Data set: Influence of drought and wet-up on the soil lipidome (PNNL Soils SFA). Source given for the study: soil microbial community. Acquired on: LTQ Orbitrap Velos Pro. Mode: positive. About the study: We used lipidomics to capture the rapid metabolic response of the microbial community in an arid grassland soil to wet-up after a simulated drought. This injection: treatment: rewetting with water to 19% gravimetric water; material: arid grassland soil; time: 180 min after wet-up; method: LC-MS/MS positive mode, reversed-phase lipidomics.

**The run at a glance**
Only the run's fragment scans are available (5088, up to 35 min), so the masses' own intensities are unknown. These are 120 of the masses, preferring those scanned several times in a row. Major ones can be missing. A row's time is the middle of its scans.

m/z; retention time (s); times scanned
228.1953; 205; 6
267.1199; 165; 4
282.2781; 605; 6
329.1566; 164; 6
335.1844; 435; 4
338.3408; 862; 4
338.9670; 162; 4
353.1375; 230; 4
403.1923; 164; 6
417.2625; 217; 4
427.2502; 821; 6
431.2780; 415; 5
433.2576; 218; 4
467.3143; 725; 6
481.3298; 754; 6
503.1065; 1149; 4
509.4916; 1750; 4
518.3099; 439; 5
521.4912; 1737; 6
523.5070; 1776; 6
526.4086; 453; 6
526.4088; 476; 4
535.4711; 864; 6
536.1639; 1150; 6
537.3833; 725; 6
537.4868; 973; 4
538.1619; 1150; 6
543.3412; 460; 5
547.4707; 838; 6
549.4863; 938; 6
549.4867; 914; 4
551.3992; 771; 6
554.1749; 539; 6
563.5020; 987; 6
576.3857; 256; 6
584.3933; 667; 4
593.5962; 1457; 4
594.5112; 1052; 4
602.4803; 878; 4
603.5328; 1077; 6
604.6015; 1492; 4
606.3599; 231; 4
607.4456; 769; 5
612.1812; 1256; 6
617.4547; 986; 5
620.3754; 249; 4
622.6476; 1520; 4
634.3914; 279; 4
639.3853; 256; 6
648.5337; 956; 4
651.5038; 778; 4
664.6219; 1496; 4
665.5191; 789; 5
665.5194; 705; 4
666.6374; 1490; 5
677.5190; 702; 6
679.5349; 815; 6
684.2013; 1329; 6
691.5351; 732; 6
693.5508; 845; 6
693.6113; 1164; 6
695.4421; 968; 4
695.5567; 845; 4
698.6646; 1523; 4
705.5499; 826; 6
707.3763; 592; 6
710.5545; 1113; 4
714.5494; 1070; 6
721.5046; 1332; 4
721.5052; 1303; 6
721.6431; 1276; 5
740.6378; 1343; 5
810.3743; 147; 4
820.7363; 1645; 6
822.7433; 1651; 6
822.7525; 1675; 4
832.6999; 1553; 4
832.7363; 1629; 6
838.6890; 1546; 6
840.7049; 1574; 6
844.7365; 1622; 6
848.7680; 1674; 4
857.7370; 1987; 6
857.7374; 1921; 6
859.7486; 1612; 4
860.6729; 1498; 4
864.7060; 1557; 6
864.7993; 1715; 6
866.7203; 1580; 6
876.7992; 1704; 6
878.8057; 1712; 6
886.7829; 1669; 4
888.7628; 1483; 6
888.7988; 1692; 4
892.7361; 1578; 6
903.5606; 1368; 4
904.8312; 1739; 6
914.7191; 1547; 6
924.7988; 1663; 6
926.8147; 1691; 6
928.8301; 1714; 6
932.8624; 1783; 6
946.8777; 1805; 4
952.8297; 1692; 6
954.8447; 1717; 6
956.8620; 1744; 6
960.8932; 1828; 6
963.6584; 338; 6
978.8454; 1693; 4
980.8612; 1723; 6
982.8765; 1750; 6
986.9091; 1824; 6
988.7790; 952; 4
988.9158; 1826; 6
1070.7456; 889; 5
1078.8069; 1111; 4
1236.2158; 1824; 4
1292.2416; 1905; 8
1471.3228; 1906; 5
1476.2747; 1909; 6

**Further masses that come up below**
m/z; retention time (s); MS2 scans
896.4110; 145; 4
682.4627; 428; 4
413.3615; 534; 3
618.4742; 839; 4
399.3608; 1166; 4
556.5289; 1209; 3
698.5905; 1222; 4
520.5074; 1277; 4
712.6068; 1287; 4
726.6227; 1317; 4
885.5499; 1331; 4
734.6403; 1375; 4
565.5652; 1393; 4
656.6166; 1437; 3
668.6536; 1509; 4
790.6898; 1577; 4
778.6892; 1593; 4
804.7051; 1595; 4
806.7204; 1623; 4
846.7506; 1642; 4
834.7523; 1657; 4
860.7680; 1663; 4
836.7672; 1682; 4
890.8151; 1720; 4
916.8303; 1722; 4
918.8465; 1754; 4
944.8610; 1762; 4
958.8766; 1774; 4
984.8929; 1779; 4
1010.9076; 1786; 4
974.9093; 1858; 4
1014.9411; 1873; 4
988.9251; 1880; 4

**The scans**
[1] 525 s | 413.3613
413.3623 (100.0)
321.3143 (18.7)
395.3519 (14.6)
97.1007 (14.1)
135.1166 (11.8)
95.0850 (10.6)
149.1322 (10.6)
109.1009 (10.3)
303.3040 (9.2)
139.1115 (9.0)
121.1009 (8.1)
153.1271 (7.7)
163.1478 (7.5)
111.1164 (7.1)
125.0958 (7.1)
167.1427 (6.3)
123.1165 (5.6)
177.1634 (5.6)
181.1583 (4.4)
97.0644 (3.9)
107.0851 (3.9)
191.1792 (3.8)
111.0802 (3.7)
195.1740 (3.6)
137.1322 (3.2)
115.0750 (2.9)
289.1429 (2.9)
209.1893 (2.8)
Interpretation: [M+H]+ of MG 22:1, C25H48O4.
Peak assignments: 413.3623: C25H49O4+ (precursor); 395.3519: C25H47O3+ (loss of H2O); 321.3143: C22H41O+ (loss of C3H8O3); 303.3040: C22H39+; 209.1893: C14H25O+; 195.1740: C13H23O+; 191.1792: C14H23+; 181.1583: C12H21O+; 177.1634: C13H21+; 167.1427: C11H19O+; 163.1478: C12H19+; 153.1271: C10H17O+; 149.1322: C11H17+; 139.1115: C9H15O+; 137.1322: C10H17+; 135.1166: C10H15+; 125.0958: C8H13O+; 123.1165: C9H15+; 121.1009: C9H13+; 115.0750: C6H11O2+; 111.1164: C8H15+; 111.0802: C7H11O+; 109.1009: C8H13+; 107.0851: C8H11+; 97.1007: C7H13+; 97.0644: C6H9O+; 95.0850: C7H11+

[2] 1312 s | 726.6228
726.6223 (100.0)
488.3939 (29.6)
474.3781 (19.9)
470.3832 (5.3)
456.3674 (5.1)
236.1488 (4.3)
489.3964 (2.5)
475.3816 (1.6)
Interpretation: Lipid: DGTS 33:0 (C43H83NO7, [M+H]+).
Peak assignments: 726.6223: C43H84NO7+ (precursor); 488.3939: C27H54NO6+; 474.3781: C26H52NO6+; 470.3832: C27H52NO5+; 456.3674: C26H50NO5+; 236.1488: C10H22NO5+

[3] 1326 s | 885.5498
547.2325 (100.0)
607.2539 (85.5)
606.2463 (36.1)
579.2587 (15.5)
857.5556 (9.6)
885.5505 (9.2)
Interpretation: [M+H]+ of C55H72N4O6; a weak lead is Pheophytin-b, C=Cc1c(C)c2cc3nc(c4c5[nH]c(cc6nc(cc1[nH]2)C(C=O)=C6CC)c(C)c5C(=O)C4C(=O)OC)C(CCC(=O)OCC=C(C)CCCC(C)CCCC(C)CCCC(C)C)C3C or something close to it.
Peak assignments: 885.5505: C55H73N4O6+ (precursor); 857.5556: C54H73N4O5+ (loss of CO); 607.2539: C35H35N4O6+; 606.2463: C35H34N4O6+•; 579.2587: C34H35N4O5+; 547.2325: C33H31N4O4+

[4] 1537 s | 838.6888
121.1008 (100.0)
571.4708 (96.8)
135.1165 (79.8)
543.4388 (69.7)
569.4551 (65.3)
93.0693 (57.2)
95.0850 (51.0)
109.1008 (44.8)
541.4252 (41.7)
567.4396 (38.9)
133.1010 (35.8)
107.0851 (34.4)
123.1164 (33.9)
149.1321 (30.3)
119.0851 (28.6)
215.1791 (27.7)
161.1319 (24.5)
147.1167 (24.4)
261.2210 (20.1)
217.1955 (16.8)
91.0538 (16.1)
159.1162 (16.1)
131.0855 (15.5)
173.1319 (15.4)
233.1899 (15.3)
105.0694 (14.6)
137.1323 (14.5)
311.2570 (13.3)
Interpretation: Lipid: TG 50:7 (C53H88O6, [M+NH4]+).
Peak assignments: 571.4708: C37H63O4+; 569.4551: C37H61O4+; 567.4396: C37H59O4+; 543.4388: C35H59O4+; 541.4252: C35H57O4+; 311.2570: C19H35O3+; 261.2210: C18H29O+; 233.1899: C16H25O+; 217.1955: C16H25+; 215.1791: C16H23+; 173.1319: C13H17+; 161.1319: C12H17+; 159.1162: C12H15+; 149.1321: C11H17+; 147.1167: C11H15+; 137.1323: C10H17+; 135.1165: C10H15+; 133.1010: C10H13+; 131.0855: C10H11+; 123.1164: C9H15+; 121.1008: C9H13+; 119.0851: C9H11+; 109.1008: C8H13+; 107.0851: C8H11+; 105.0694: C8H9+; 95.0850: C7H11+; 93.0693: C7H9+; 91.0538: C7H7+

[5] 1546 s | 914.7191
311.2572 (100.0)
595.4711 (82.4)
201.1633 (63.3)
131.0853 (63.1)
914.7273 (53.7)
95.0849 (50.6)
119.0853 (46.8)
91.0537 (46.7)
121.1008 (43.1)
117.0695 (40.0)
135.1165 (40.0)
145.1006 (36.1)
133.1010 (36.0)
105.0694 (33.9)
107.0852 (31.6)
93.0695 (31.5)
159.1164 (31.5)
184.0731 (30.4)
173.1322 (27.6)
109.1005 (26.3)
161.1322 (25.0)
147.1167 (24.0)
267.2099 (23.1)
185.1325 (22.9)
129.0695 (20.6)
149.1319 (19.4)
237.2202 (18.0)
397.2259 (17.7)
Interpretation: Lipid TG 56:11 (C59H92O6, [M+NH4]+), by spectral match. (triacylglycerol).
Peak assignments: 914.7273: C59H96NO6+ (precursor); 595.4711: C39H63O4+; 311.2572: C19H35O3+; 267.2099: C20H27+; 237.2202: C16H29O+; 201.1633: C15H21+; 185.1325: C14H17+; 173.1322: C13H17+; 161.1322: C12H17+; 159.1164: C12H15+; 149.1319: C11H17+; 147.1167: C11H15+; 145.1006: C11H13+; 135.1165: C10H15+; 133.1010: C10H13+; 131.0853: C10H11+; 129.0695: C10H9+; 121.1008: C9H13+; 119.0853: C9H11+; 117.0695: C9H9+; 109.1005: C8H13+; 107.0852: C8H11+; 105.0694: C8H9+; 95.0849: C7H11+; 93.0695: C7H9+; 91.0537: C7H7+

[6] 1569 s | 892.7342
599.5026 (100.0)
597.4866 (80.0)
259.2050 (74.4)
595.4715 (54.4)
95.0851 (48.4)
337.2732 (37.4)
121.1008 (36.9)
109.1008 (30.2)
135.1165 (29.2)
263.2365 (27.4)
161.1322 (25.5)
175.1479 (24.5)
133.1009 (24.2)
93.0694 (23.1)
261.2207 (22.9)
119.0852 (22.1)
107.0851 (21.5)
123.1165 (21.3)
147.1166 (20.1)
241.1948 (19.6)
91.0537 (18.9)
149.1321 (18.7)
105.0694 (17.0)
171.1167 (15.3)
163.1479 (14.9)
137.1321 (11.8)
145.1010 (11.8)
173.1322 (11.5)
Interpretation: [M+NH4]+ of TG 54:8, C57H94O6 (rule-based lipid annotation).
Peak assignments: 599.5026: C39H67O4+; 597.4866: C39H65O4+; 595.4715: C39H63O4+; 337.2732: C21H37O3+; 263.2365: C18H31O+; 261.2207: C18H29O+; 259.2050: C18H27O+; 241.1948: C18H25+; 175.1479: C13H19+; 173.1322: C13H17+; 171.1167: C13H15+; 163.1479: C12H19+; 161.1322: C12H17+; 149.1321: C11H17+; 147.1166: C11H15+; 145.1010: C11H13+; 137.1321: C10H17+; 135.1165: C10H15+; 133.1009: C10H13+; 123.1165: C9H15+; 121.1008: C9H13+; 119.0852: C9H11+; 109.1008: C8H13+; 107.0851: C8H11+; 105.0694: C8H9+; 95.0851: C7H11+; 93.0694: C7H9+; 91.0537: C7H7+

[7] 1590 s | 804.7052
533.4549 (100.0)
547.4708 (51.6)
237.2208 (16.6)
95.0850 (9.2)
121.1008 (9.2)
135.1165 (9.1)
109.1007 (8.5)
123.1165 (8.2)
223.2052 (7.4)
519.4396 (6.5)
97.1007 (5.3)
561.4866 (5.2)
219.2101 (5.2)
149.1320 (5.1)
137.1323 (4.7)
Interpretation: [M+NH4]+ of TG 47:3, C50H90O6 (rule-based lipid annotation).
Peak assignments: 561.4866: C36H65O4+; 547.4708: C35H63O4+; 533.4549: C34H61O4+; 519.4396: C33H59O4+; 237.2208: C16H29O+; 223.2052: C15H27O+; 219.2101: C16H27+; 149.1320: C11H17+; 137.1323: C10H17+; 135.1165: C10H15+; 123.1165: C9H15+; 121.1008: C9H13+; 109.1007: C8H13+; 97.1007: C7H13+; 95.0850: C7H11+

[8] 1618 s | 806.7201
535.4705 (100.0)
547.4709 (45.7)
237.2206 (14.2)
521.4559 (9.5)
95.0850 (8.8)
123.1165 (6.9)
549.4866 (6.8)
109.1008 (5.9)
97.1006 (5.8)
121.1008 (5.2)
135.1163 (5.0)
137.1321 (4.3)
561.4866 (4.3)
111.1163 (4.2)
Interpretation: [M+NH4]+ of TG 47:2, C50H92O6 (rule-based lipid annotation).
Peak assignments: 561.4866: C36H65O4+; 549.4866: C35H65O4+; 547.4709: C35H63O4+; 535.4705: C34H63O4+; 521.4559: C33H61O4+; 237.2206: C16H29O+; 137.1321: C10H17+; 135.1163: C10H15+; 123.1165: C9H15+; 121.1008: C9H13+; 111.1163: C8H15+; 109.1008: C8H13+; 97.1006: C7H13+; 95.0850: C7H11+

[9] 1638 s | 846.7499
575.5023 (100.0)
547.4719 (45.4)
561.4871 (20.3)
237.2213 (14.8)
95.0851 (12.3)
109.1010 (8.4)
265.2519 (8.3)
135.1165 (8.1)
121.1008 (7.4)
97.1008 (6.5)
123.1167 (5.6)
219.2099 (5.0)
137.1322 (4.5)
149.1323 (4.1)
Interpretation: triacylglycerol; TG 50:3; C53H96O6; [M+NH4]+.
Peak assignments: 575.5023: C37H67O4+; 561.4871: C36H65O4+; 547.4719: C35H63O4+; 265.2519: C18H33O+; 237.2213: C16H29O+; 219.2099: C16H27+; 149.1323: C11H17+; 137.1322: C10H17+; 135.1165: C10H15+; 123.1167: C9H15+; 121.1008: C9H13+; 109.1010: C8H13+; 97.1008: C7H13+; 95.0851: C7H11+

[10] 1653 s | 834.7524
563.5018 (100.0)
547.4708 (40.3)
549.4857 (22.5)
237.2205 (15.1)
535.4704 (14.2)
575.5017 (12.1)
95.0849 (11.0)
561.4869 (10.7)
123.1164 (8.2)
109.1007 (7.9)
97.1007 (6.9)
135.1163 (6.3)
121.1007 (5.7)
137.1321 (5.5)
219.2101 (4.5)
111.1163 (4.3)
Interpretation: Level 3: TG 49:2 | C52H96O6 | [M+NH4]+.
Peak assignments: 575.5017: C37H67O4+; 563.5018: C36H67O4+; 561.4869: C36H65O4+; 549.4857: C35H65O4+; 547.4708: C35H63O4+; 535.4704: C34H63O4+; 237.2205: C16H29O+; 219.2101: C16H27+; 137.1321: C10H17+; 135.1163: C10H15+; 123.1164: C9H15+; 121.1007: C9H13+; 111.1163: C8H15+; 109.1007: C8H13+; 97.1007: C7H13+; 95.0849: C7H11+

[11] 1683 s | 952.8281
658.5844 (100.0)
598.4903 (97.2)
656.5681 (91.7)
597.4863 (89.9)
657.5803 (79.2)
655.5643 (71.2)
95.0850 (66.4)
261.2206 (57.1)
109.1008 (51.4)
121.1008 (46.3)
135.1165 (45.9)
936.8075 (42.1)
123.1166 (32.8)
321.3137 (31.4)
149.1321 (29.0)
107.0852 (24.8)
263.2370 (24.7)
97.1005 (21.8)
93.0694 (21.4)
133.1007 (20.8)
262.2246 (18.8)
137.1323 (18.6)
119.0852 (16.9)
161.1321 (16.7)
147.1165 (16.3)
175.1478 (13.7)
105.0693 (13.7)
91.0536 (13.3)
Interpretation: Level 3: TG 58:6 | C61H106O6 | [M+NH4]+.
Peak assignments: 657.5803: C43H77O4+; 655.5643: C43H75O4+; 597.4863: C39H65O4+; 321.3137: C22H41O+; 263.2370: C18H31O+; 261.2206: C18H29O+; 175.1478: C13H19+; 161.1321: C12H17+; 149.1321: C11H17+; 147.1165: C11H15+; 137.1323: C10H17+; 135.1165: C10H15+; 133.1007: C10H13+; 123.1166: C9H15+; 121.1008: C9H13+; 119.0852: C9H11+; 109.1008: C8H13+; 107.0852: C8H11+; 105.0693: C8H9+; 97.1005: C7H13+; 95.0850: C7H11+; 93.0694: C7H9+; 91.0536: C7H7+

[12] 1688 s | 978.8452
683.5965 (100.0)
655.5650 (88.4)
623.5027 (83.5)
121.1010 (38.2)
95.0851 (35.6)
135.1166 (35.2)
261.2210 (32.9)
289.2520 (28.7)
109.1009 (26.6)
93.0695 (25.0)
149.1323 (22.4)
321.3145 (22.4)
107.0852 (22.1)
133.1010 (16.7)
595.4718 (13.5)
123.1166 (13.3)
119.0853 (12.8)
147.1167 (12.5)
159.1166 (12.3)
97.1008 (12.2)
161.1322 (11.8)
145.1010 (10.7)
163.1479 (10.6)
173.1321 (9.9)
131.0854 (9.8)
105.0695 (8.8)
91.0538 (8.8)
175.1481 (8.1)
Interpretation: Lipid: TG 60:7 (C63H108O6, [M+NH4]+).
Peak assignments: 683.5965: C45H79O4+; 655.5650: C43H75O4+; 623.5027: C41H67O4+; 595.4718: C39H63O4+; 321.3145: C22H41O+; 289.2520: C20H33O+; 261.2210: C18H29O+; 175.1481: C13H19+; 173.1321: C13H17+; 163.1479: C12H19+; 161.1322: C12H17+; 159.1166: C12H15+; 149.1323: C11H17+; 147.1167: C11H15+; 145.1010: C11H13+; 135.1166: C10H15+; 133.1010: C10H13+; 131.0854: C10H11+; 123.1166: C9H15+; 121.1010: C9H13+; 119.0853: C9H11+; 109.1009: C8H13+; 107.0852: C8H11+; 105.0695: C8H9+; 97.1008: C7H13+; 95.0851: C7H11+; 93.0695: C7H9+; 91.0538: C7H7+

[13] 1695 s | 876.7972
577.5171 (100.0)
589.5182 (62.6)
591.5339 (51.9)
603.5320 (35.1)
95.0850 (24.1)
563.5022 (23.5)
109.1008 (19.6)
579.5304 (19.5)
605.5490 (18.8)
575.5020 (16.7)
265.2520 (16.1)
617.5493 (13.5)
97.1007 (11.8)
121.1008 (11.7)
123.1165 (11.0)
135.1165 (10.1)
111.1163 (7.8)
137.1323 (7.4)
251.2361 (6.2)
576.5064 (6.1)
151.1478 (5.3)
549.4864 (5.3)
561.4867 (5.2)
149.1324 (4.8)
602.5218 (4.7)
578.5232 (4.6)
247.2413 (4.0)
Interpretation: triacylglycerol; TG 52:2; C55H102O6; [M+NH4]+.
Peak assignments: 617.5493: C40H73O4+; 605.5490: C39H73O4+; 603.5320: C39H71O4+; 591.5339: C38H71O4+; 589.5182: C38H69O4+; 577.5171: C37H69O4+; 575.5020: C37H67O4+; 563.5022: C36H67O4+; 561.4867: C36H65O4+; 549.4864: C35H65O4+; 265.2520: C18H33O+; 251.2361: C17H31O+; 247.2413: C18H31+; 151.1478: C11H19+; 149.1324: C11H17+; 137.1323: C10H17+; 135.1165: C10H15+; 123.1165: C9H15+; 121.1008: C9H13+; 111.1163: C8H15+; 109.1008: C8H13+; 97.1007: C7H13+; 95.0850: C7H11+

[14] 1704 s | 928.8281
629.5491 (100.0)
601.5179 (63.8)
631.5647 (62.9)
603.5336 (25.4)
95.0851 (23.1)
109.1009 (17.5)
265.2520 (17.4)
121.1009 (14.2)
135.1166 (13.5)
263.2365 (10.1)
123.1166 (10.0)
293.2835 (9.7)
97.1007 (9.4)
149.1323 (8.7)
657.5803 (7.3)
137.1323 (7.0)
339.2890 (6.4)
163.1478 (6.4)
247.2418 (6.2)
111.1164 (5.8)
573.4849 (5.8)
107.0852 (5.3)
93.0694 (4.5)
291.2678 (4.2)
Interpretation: [M+NH4]+ of TG 56:4, C59H106O6 (rule-based lipid annotation).
Peak assignments: 657.5803: C43H77O4+; 631.5647: C41H75O4+; 629.5491: C41H73O4+; 603.5336: C39H71O4+; 601.5179: C39H69O4+; 573.4849: C37H65O4+; 339.2890: C21H39O3+; 293.2835: C20H37O+; 291.2678: C20H35O+; 265.2520: C18H33O+; 263.2365: C18H31O+; 247.2418: C18H31+; 163.1478: C12H19+; 149.1323: C11H17+; 137.1323: C10H17+; 135.1166: C10H15+; 123.1166: C9H15+; 121.1009: C9H13+; 111.1164: C8H15+; 109.1009: C8H13+; 107.0852: C8H11+; 97.1007: C7H13+; 95.0851: C7H11+; 93.0694: C7H9+

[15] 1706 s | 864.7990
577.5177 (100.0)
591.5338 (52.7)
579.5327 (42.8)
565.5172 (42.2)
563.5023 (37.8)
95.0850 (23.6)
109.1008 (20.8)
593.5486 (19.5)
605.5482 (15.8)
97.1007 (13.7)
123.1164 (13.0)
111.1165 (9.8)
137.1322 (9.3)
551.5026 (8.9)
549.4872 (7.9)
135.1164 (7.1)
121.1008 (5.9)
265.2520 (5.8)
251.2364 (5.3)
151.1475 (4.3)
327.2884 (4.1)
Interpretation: Level 3: TG 51:1 | C54H102O6 | [M+NH4]+.
Peak assignments: 605.5482: C39H73O4+; 593.5486: C38H73O4+; 591.5338: C38H71O4+; 579.5327: C37H71O4+; 577.5177: C37H69O4+; 565.5172: C36H69O4+; 563.5023: C36H67O4+; 551.5026: C35H67O4+; 549.4872: C35H65O4+; 327.2884: C20H39O3+; 265.2520: C18H33O+; 251.2364: C17H31O+; 151.1475: C11H19+; 137.1322: C10H17+; 135.1164: C10H15+; 123.1164: C9H15+; 121.1008: C9H13+; 111.1165: C8H15+; 109.1008: C8H13+; 97.1007: C7H13+; 95.0850: C7H11+

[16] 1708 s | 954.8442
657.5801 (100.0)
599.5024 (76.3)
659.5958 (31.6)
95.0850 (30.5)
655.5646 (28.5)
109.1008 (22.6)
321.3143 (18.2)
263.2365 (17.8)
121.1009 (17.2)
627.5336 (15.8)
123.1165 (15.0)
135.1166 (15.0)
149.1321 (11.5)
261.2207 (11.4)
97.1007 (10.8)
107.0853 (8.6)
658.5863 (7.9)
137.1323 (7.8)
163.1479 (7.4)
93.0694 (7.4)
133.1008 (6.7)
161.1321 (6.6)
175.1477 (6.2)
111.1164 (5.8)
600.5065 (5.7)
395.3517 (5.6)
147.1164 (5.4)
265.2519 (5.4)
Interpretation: triacylglycerol; TG 58:5; C61H108O6; [M+NH4]+.
Peak assignments: 659.5958: C43H79O4+; 657.5801: C43H77O4+; 655.5646: C43H75O4+; 627.5336: C41H71O4+; 599.5024: C39H67O4+; 395.3517: C25H47O3+; 321.3143: C22H41O+; 265.2519: C18H33O+; 263.2365: C18H31O+; 261.2207: C18H29O+; 175.1477: C13H19+; 163.1479: C12H19+; 161.1321: C12H17+; 149.1321: C11H17+; 147.1164: C11H15+; 137.1323: C10H17+; 135.1166: C10H15+; 133.1008: C10H13+; 123.1165: C9H15+; 121.1009: C9H13+; 111.1164: C8H15+; 109.1008: C8H13+; 107.0853: C8H11+; 97.1007: C7H13+; 95.0850: C7H11+; 93.0694: C7H9+

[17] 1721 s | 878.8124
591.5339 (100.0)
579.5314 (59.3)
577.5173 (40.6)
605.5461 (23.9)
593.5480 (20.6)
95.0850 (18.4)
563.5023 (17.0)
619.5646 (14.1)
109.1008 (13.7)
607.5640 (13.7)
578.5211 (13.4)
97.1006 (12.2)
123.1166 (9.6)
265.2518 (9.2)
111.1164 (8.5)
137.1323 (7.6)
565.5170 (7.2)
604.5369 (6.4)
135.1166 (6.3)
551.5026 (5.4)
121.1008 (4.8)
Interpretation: Lipid: TG 52:1 (C55H104O6, [M+NH4]+).
Peak assignments: 619.5646: C40H75O4+; 607.5640: C39H75O4+; 593.5480: C38H73O4+; 591.5339: C38H71O4+; 579.5314: C37H71O4+; 577.5173: C37H69O4+; 565.5170: C36H69O4+; 563.5023: C36H67O4+; 551.5026: C35H67O4+; 265.2518: C18H33O+; 137.1323: C10H17+; 135.1166: C10H15+; 123.1166: C9H15+; 121.1008: C9H13+; 111.1164: C8H15+; 109.1008: C8H13+; 97.1006: C7H13+; 95.0850: C7H11+

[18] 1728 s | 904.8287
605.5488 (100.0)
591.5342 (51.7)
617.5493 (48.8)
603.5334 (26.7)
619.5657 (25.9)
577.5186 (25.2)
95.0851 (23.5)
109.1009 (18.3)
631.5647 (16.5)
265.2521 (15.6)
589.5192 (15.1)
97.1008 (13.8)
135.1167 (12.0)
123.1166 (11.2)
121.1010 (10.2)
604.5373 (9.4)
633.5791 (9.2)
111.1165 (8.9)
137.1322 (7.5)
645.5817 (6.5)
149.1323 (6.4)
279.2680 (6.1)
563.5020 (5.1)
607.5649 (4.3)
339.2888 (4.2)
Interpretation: Lipid: TG 54:2 (C57H106O6, [M+NH4]+).
Peak assignments: 645.5817: C42H77O4+; 633.5791: C41H77O4+; 631.5647: C41H75O4+; 619.5657: C40H75O4+; 617.5493: C40H73O4+; 607.5649: C39H75O4+; 605.5488: C39H73O4+; 603.5334: C39H71O4+; 591.5342: C38H71O4+; 589.5192: C38H69O4+; 577.5186: C37H69O4+; 563.5020: C36H67O4+; 339.2888: C21H39O3+; 279.2680: C19H35O+; 265.2521: C18H33O+; 149.1323: C11H17+; 137.1322: C10H17+; 135.1167: C10H15+; 123.1166: C9H15+; 121.1010: C9H13+; 111.1165: C8H15+; 109.1009: C8H13+; 97.1008: C7H13+; 95.0851: C7H11+

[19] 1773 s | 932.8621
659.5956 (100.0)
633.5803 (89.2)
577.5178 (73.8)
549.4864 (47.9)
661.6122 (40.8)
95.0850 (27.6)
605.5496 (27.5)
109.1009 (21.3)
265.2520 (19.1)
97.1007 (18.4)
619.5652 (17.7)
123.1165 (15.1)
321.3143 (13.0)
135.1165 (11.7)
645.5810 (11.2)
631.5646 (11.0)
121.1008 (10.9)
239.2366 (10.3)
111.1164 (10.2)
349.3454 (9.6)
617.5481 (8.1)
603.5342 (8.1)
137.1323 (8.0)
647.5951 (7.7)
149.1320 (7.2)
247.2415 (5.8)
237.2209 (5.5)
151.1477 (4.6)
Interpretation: triacylglycerol; TG 56:2; C59H110O6; [M+NH4]+.
Peak assignments: 661.6122: C43H81O4+; 659.5956: C43H79O4+; 647.5951: C42H79O4+; 645.5810: C42H77O4+; 633.5803: C41H77O4+; 631.5646: C41H75O4+; 619.5652: C40H75O4+; 617.5481: C40H73O4+; 605.5496: C39H73O4+; 603.5342: C39H71O4+; 577.5178: C37H69O4+; 549.4864: C35H65O4+; 349.3454: C24H45O+; 321.3143: C22H41O+; 265.2520: C18H33O+; 247.2415: C18H31+; 239.2366: C16H31O+; 237.2209: C16H29O+; 151.1477: C11H19+; 149.1320: C11H17+; 137.1323: C10H17+; 135.1165: C10H15+; 123.1165: C9H15+; 121.1008: C9H13+; 111.1164: C8H15+; 109.1009: C8H13+; 97.1007: C7H13+; 95.0850: C7H11+

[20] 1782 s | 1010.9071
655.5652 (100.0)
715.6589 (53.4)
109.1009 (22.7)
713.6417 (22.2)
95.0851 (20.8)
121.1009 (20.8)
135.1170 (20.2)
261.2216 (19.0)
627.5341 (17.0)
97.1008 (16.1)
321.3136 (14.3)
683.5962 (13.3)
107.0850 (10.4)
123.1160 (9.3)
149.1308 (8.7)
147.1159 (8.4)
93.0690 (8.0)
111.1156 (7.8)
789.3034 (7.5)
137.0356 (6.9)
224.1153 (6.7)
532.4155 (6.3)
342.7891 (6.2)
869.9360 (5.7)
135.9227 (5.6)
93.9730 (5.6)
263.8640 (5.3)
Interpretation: triacylglycerol; TG 62:5; C65H116O6; [M+NH4]+.
Peak assignments: 715.6589: C47H87O4+; 713.6417: C47H85O4+; 683.5962: C45H79O4+; 655.5652: C43H75O4+; 627.5341: C41H71O4+; 321.3136: C22H41O+; 261.2216: C18H29O+; 147.1159: C11H15+; 135.1170: C10H15+; 123.1160: C9H15+; 121.1009: C9H13+; 111.1156: C8H15+; 109.1009: C8H13+; 107.0850: C8H11+; 97.1008: C7H13+; 95.0851: C7H11+; 93.0690: C7H9+

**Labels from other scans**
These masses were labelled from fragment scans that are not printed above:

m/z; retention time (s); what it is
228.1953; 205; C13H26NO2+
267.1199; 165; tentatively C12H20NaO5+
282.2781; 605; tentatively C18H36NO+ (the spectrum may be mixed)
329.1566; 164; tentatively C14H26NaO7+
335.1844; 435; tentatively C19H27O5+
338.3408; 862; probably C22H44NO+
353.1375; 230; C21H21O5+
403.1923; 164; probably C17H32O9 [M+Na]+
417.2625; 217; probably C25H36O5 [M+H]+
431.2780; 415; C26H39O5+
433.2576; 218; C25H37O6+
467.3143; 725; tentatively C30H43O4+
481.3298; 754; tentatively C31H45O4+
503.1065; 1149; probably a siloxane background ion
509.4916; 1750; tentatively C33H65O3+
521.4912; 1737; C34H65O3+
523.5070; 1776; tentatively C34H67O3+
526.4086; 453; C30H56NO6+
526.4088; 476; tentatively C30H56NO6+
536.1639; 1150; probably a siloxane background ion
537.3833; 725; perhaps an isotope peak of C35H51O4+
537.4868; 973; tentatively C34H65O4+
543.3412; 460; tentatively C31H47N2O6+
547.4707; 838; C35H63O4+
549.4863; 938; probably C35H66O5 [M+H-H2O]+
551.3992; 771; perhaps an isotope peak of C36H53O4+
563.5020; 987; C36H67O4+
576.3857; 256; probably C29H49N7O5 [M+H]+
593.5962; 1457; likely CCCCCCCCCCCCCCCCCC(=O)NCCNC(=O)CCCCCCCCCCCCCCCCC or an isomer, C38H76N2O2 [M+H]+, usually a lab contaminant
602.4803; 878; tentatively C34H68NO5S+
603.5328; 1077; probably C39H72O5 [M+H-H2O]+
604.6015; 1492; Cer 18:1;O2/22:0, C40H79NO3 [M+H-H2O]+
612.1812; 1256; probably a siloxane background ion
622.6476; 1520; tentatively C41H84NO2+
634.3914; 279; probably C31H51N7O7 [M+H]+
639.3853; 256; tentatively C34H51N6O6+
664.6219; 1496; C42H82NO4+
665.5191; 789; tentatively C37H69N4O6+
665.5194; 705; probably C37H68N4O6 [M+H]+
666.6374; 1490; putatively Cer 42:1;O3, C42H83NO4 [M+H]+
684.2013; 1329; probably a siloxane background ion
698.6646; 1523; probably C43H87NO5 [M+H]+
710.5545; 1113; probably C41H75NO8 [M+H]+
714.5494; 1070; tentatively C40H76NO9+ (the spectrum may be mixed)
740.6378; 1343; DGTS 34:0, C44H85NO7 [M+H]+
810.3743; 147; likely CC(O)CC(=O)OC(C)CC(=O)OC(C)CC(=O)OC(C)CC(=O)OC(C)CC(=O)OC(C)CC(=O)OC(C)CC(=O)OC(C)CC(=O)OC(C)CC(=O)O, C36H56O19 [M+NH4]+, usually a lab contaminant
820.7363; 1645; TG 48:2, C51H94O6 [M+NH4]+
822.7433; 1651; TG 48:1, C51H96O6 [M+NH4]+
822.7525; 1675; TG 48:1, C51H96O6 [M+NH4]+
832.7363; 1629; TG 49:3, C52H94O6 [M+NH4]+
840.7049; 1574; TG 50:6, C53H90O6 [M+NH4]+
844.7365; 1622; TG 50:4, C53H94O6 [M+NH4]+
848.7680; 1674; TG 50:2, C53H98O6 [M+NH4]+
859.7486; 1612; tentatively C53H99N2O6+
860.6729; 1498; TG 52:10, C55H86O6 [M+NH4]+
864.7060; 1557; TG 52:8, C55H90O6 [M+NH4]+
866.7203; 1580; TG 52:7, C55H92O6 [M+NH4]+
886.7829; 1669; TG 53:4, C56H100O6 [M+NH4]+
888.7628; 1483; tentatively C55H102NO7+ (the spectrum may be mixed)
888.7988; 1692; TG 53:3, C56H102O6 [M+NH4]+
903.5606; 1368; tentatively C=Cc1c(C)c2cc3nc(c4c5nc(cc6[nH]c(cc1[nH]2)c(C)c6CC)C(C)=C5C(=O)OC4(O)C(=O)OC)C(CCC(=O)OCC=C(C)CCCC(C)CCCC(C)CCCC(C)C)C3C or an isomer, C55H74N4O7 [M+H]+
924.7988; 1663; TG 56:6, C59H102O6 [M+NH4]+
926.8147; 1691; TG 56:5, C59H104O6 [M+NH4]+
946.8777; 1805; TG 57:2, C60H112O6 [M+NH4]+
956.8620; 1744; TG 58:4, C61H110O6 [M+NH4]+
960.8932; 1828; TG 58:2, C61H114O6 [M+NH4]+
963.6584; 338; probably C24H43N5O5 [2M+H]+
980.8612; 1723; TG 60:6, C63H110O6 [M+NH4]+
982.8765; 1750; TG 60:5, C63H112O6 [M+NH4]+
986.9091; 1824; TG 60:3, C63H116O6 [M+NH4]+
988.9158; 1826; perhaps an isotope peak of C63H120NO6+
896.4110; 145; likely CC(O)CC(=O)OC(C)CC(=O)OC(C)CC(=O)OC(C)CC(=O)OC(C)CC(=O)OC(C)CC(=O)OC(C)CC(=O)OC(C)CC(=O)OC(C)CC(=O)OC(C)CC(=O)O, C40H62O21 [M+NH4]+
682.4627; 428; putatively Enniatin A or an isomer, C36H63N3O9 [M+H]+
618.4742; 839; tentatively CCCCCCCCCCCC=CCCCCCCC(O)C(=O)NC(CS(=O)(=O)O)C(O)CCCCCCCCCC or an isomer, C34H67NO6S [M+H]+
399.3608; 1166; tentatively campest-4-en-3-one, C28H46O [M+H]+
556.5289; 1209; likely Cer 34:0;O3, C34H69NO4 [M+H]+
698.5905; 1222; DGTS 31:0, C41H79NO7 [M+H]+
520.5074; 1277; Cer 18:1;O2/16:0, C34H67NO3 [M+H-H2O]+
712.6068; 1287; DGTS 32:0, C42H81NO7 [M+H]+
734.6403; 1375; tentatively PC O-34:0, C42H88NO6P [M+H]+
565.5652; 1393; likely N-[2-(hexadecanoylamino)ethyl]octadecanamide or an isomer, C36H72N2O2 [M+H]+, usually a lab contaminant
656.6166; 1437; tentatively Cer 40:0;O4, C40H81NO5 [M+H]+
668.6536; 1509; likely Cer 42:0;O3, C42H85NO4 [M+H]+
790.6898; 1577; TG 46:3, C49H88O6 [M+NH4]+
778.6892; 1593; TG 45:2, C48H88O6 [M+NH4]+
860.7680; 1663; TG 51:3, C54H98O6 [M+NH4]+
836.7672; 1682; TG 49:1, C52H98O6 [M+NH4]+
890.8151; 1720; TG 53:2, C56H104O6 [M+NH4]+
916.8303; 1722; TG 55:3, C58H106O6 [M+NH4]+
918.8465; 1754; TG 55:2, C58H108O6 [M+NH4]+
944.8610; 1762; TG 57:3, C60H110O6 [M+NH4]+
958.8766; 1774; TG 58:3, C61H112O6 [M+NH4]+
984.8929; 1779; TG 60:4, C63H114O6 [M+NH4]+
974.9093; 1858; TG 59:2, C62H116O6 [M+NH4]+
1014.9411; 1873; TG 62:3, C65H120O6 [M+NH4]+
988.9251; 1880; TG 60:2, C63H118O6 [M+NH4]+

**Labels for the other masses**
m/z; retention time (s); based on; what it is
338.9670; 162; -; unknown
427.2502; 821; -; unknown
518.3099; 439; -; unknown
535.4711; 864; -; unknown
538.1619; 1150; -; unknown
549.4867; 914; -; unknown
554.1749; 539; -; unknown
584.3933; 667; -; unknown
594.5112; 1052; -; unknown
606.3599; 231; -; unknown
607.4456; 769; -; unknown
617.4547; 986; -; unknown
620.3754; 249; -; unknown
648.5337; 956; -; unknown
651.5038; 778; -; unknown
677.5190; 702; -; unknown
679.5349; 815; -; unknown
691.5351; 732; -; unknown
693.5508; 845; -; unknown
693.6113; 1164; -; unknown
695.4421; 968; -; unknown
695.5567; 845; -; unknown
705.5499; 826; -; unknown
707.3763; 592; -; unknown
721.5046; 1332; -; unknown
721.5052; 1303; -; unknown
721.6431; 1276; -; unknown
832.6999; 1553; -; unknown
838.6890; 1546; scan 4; TG 50:7, C53H88O6 [M+NH4]+
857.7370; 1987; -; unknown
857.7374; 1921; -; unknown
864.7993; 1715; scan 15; TG 51:1, C54H102O6 [M+NH4]+
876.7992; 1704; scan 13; TG 52:2, C55H102O6 [M+NH4]+
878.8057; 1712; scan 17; TG 52:1, C55H104O6 [M+NH4]+
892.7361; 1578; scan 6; TG 54:8, C57H94O6 [M+NH4]+
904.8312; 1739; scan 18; TG 54:2, C57H106O6 [M+NH4]+
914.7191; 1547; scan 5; putatively TG 56:11, C59H92O6 [M+NH4]+
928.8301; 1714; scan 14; TG 56:4, C59H106O6 [M+NH4]+
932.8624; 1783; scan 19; TG 56:2, C59H110O6 [M+NH4]+
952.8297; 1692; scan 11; TG 58:6, C61H106O6 [M+NH4]+
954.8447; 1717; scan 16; TG 58:5, C61H108O6 [M+NH4]+
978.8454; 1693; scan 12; TG 60:7, C63H108O6 [M+NH4]+
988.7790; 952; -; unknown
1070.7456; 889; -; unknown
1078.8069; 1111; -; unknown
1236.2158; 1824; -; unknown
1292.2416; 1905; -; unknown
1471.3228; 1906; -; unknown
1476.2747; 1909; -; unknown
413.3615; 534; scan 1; MG 22:1, C25H48O4 [M+H]+
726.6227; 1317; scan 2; DGTS 33:0, C43H83NO7 [M+H]+
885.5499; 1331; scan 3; tentatively Pheophytin-b or an isomer, C55H72N4O6 [M+H]+
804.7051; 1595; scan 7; TG 47:3, C50H90O6 [M+NH4]+
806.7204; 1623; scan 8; TG 47:2, C50H92O6 [M+NH4]+
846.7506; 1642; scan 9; TG 50:3, C53H96O6 [M+NH4]+
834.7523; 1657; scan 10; TG 49:2, C52H96O6 [M+NH4]+
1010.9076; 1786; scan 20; TG 62:5, C65H116O6 [M+NH4]+

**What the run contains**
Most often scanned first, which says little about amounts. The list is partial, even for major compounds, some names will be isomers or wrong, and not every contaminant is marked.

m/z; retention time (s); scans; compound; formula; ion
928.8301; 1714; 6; TG 56:4; C59H106O6; [M+NH4]+
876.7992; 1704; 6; TG 52:2; C55H102O6; [M+NH4]+
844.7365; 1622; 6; TG 50:4; C53H94O6; [M+NH4]+
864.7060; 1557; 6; TG 52:8; C55H90O6; [M+NH4]+
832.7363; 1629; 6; TG 49:3; C52H94O6; [M+NH4]+
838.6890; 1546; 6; TG 50:7; C53H88O6; [M+NH4]+
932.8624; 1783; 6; TG 56:2; C59H110O6; [M+NH4]+
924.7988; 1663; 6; TG 56:6; C59H102O6; [M+NH4]+
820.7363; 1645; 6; TG 48:2; C51H94O6; [M+NH4]+
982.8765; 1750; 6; TG 60:5; C63H112O6; [M+NH4]+
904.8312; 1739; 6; TG 54:2; C57H106O6; [M+NH4]+
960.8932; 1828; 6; TG 58:2; C61H114O6; [M+NH4]+
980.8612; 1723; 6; TG 60:6; C63H110O6; [M+NH4]+
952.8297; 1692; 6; TG 58:6; C61H106O6; [M+NH4]+
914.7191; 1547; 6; putatively TG 56:11; C59H92O6; [M+NH4]+
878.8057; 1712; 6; TG 52:1; C55H104O6; [M+NH4]+
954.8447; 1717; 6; TG 58:5; C61H108O6; [M+NH4]+
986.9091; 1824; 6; TG 60:3; C63H116O6; [M+NH4]+
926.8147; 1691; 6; TG 56:5; C59H104O6; [M+NH4]+
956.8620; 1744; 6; TG 58:4; C61H110O6; [M+NH4]+
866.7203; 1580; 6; TG 52:7; C55H92O6; [M+NH4]+
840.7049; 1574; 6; TG 50:6; C53H90O6; [M+NH4]+
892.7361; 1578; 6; TG 54:8; C57H94O6; [M+NH4]+
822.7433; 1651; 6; TG 48:1; C51H96O6; [M+NH4]+
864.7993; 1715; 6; TG 51:1; C54H102O6; [M+NH4]+
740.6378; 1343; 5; DGTS 34:0; C44H85NO7; [M+H]+
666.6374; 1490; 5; putatively Cer 42:1;O3; C42H83NO4; [M+H]+
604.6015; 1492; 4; Cer 18:1;O2/22:0; C40H79NO3; [M+H-H2O]+
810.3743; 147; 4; likely CC(O)CC(=O)OC(C)CC(=O)OC(C)CC(=O)OC(C)CC(=O)OC(C)CC(=O)OC(C)CC(=O)OC(C)CC(=O)OC(C)CC(=O)OC(C)CC(=O)O, usually a lab contaminant; C36H56O19; [M+NH4]+
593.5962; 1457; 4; likely CCCCCCCCCCCCCCCCCC(=O)NCCNC(=O)CCCCCCCCCCCCCCCCC or an isomer, usually a lab contaminant; C38H76N2O2; [M+H]+
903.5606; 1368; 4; tentatively C=Cc1c(C)c2cc3nc(c4c5nc(cc6[nH]c(cc1[nH]2)c(C)c6CC)C(C)=C5C(=O)OC4(O)C(=O)OC)C(CCC(=O)OCC=C(C)CCCC(C)CCCC(C)CCCC(C)C)C3C or an isomer; C55H74N4O7; [M+H]+
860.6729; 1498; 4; TG 52:10; C55H86O6; [M+NH4]+
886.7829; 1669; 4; TG 53:4; C56H100O6; [M+NH4]+
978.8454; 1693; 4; TG 60:7; C63H108O6; [M+NH4]+
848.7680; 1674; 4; TG 50:2; C53H98O6; [M+NH4]+
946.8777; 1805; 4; TG 57:2; C60H112O6; [M+NH4]+
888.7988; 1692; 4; TG 53:3; C56H102O6; [M+NH4]+
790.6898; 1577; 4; TG 46:3; C49H88O6; [M+NH4]+
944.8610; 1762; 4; TG 57:3; C60H110O6; [M+NH4]+
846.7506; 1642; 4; TG 50:3; C53H96O6; [M+NH4]+
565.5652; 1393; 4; likely N-[2-(hexadecanoylamino)ethyl]octadecanamide or an isomer, usually a lab contaminant; C36H72N2O2; [M+H]+
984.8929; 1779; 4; TG 60:4; C63H114O6; [M+NH4]+
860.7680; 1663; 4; TG 51:3; C54H98O6; [M+NH4]+
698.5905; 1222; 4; DGTS 31:0; C41H79NO7; [M+H]+
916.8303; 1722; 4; TG 55:3; C58H106O6; [M+NH4]+
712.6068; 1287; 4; DGTS 32:0; C42H81NO7; [M+H]+
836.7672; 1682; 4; TG 49:1; C52H98O6; [M+NH4]+
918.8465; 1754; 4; TG 55:2; C58H108O6; [M+NH4]+
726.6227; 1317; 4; DGTS 33:0; C43H83NO7; [M+H]+
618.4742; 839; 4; tentatively CCCCCCCCCCCC=CCCCCCCC(O)C(=O)NC(CS(=O)(=O)O)C(O)CCCCCCCCCC or an isomer; C34H67NO6S; [M+H]+
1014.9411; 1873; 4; TG 62:3; C65H120O6; [M+NH4]+
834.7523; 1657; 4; TG 49:2; C52H96O6; [M+NH4]+
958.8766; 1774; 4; TG 58:3; C61H112O6; [M+NH4]+
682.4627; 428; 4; putatively Enniatin A or an isomer; C36H63N3O9; [M+H]+
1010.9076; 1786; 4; TG 62:5; C65H116O6; [M+NH4]+
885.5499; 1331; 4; tentatively Pheophytin-b or an isomer; C55H72N4O6; [M+H]+
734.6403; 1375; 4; tentatively PC O-34:0; C42H88NO6P; [M+H]+
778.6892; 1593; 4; TG 45:2; C48H88O6; [M+NH4]+
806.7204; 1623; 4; TG 47:2; C50H92O6; [M+NH4]+
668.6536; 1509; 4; likely Cer 42:0;O3; C42H85NO4; [M+H]+
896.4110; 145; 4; likely CC(O)CC(=O)OC(C)CC(=O)OC(C)CC(=O)OC(C)CC(=O)OC(C)CC(=O)OC(C)CC(=O)OC(C)CC(=O)OC(C)CC(=O)OC(C)CC(=O)OC(C)CC(=O)O; C40H62O21; [M+NH4]+
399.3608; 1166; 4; tentatively campest-4-en-3-one; C28H46O; [M+H]+
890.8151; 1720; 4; TG 53:2; C56H104O6; [M+NH4]+
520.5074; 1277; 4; Cer 18:1;O2/16:0; C34H67NO3; [M+H-H2O]+
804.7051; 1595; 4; TG 47:3; C50H90O6; [M+NH4]+
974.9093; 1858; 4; TG 59:2; C62H116O6; [M+NH4]+
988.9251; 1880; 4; TG 60:2; C63H118O6; [M+NH4]+
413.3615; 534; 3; MG 22:1; C25H48O4; [M+H]+
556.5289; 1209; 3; likely Cer 34:0;O3; C34H69NO4; [M+H]+
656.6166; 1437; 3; tentatively Cer 40:0;O4; C40H81NO5; [M+H]+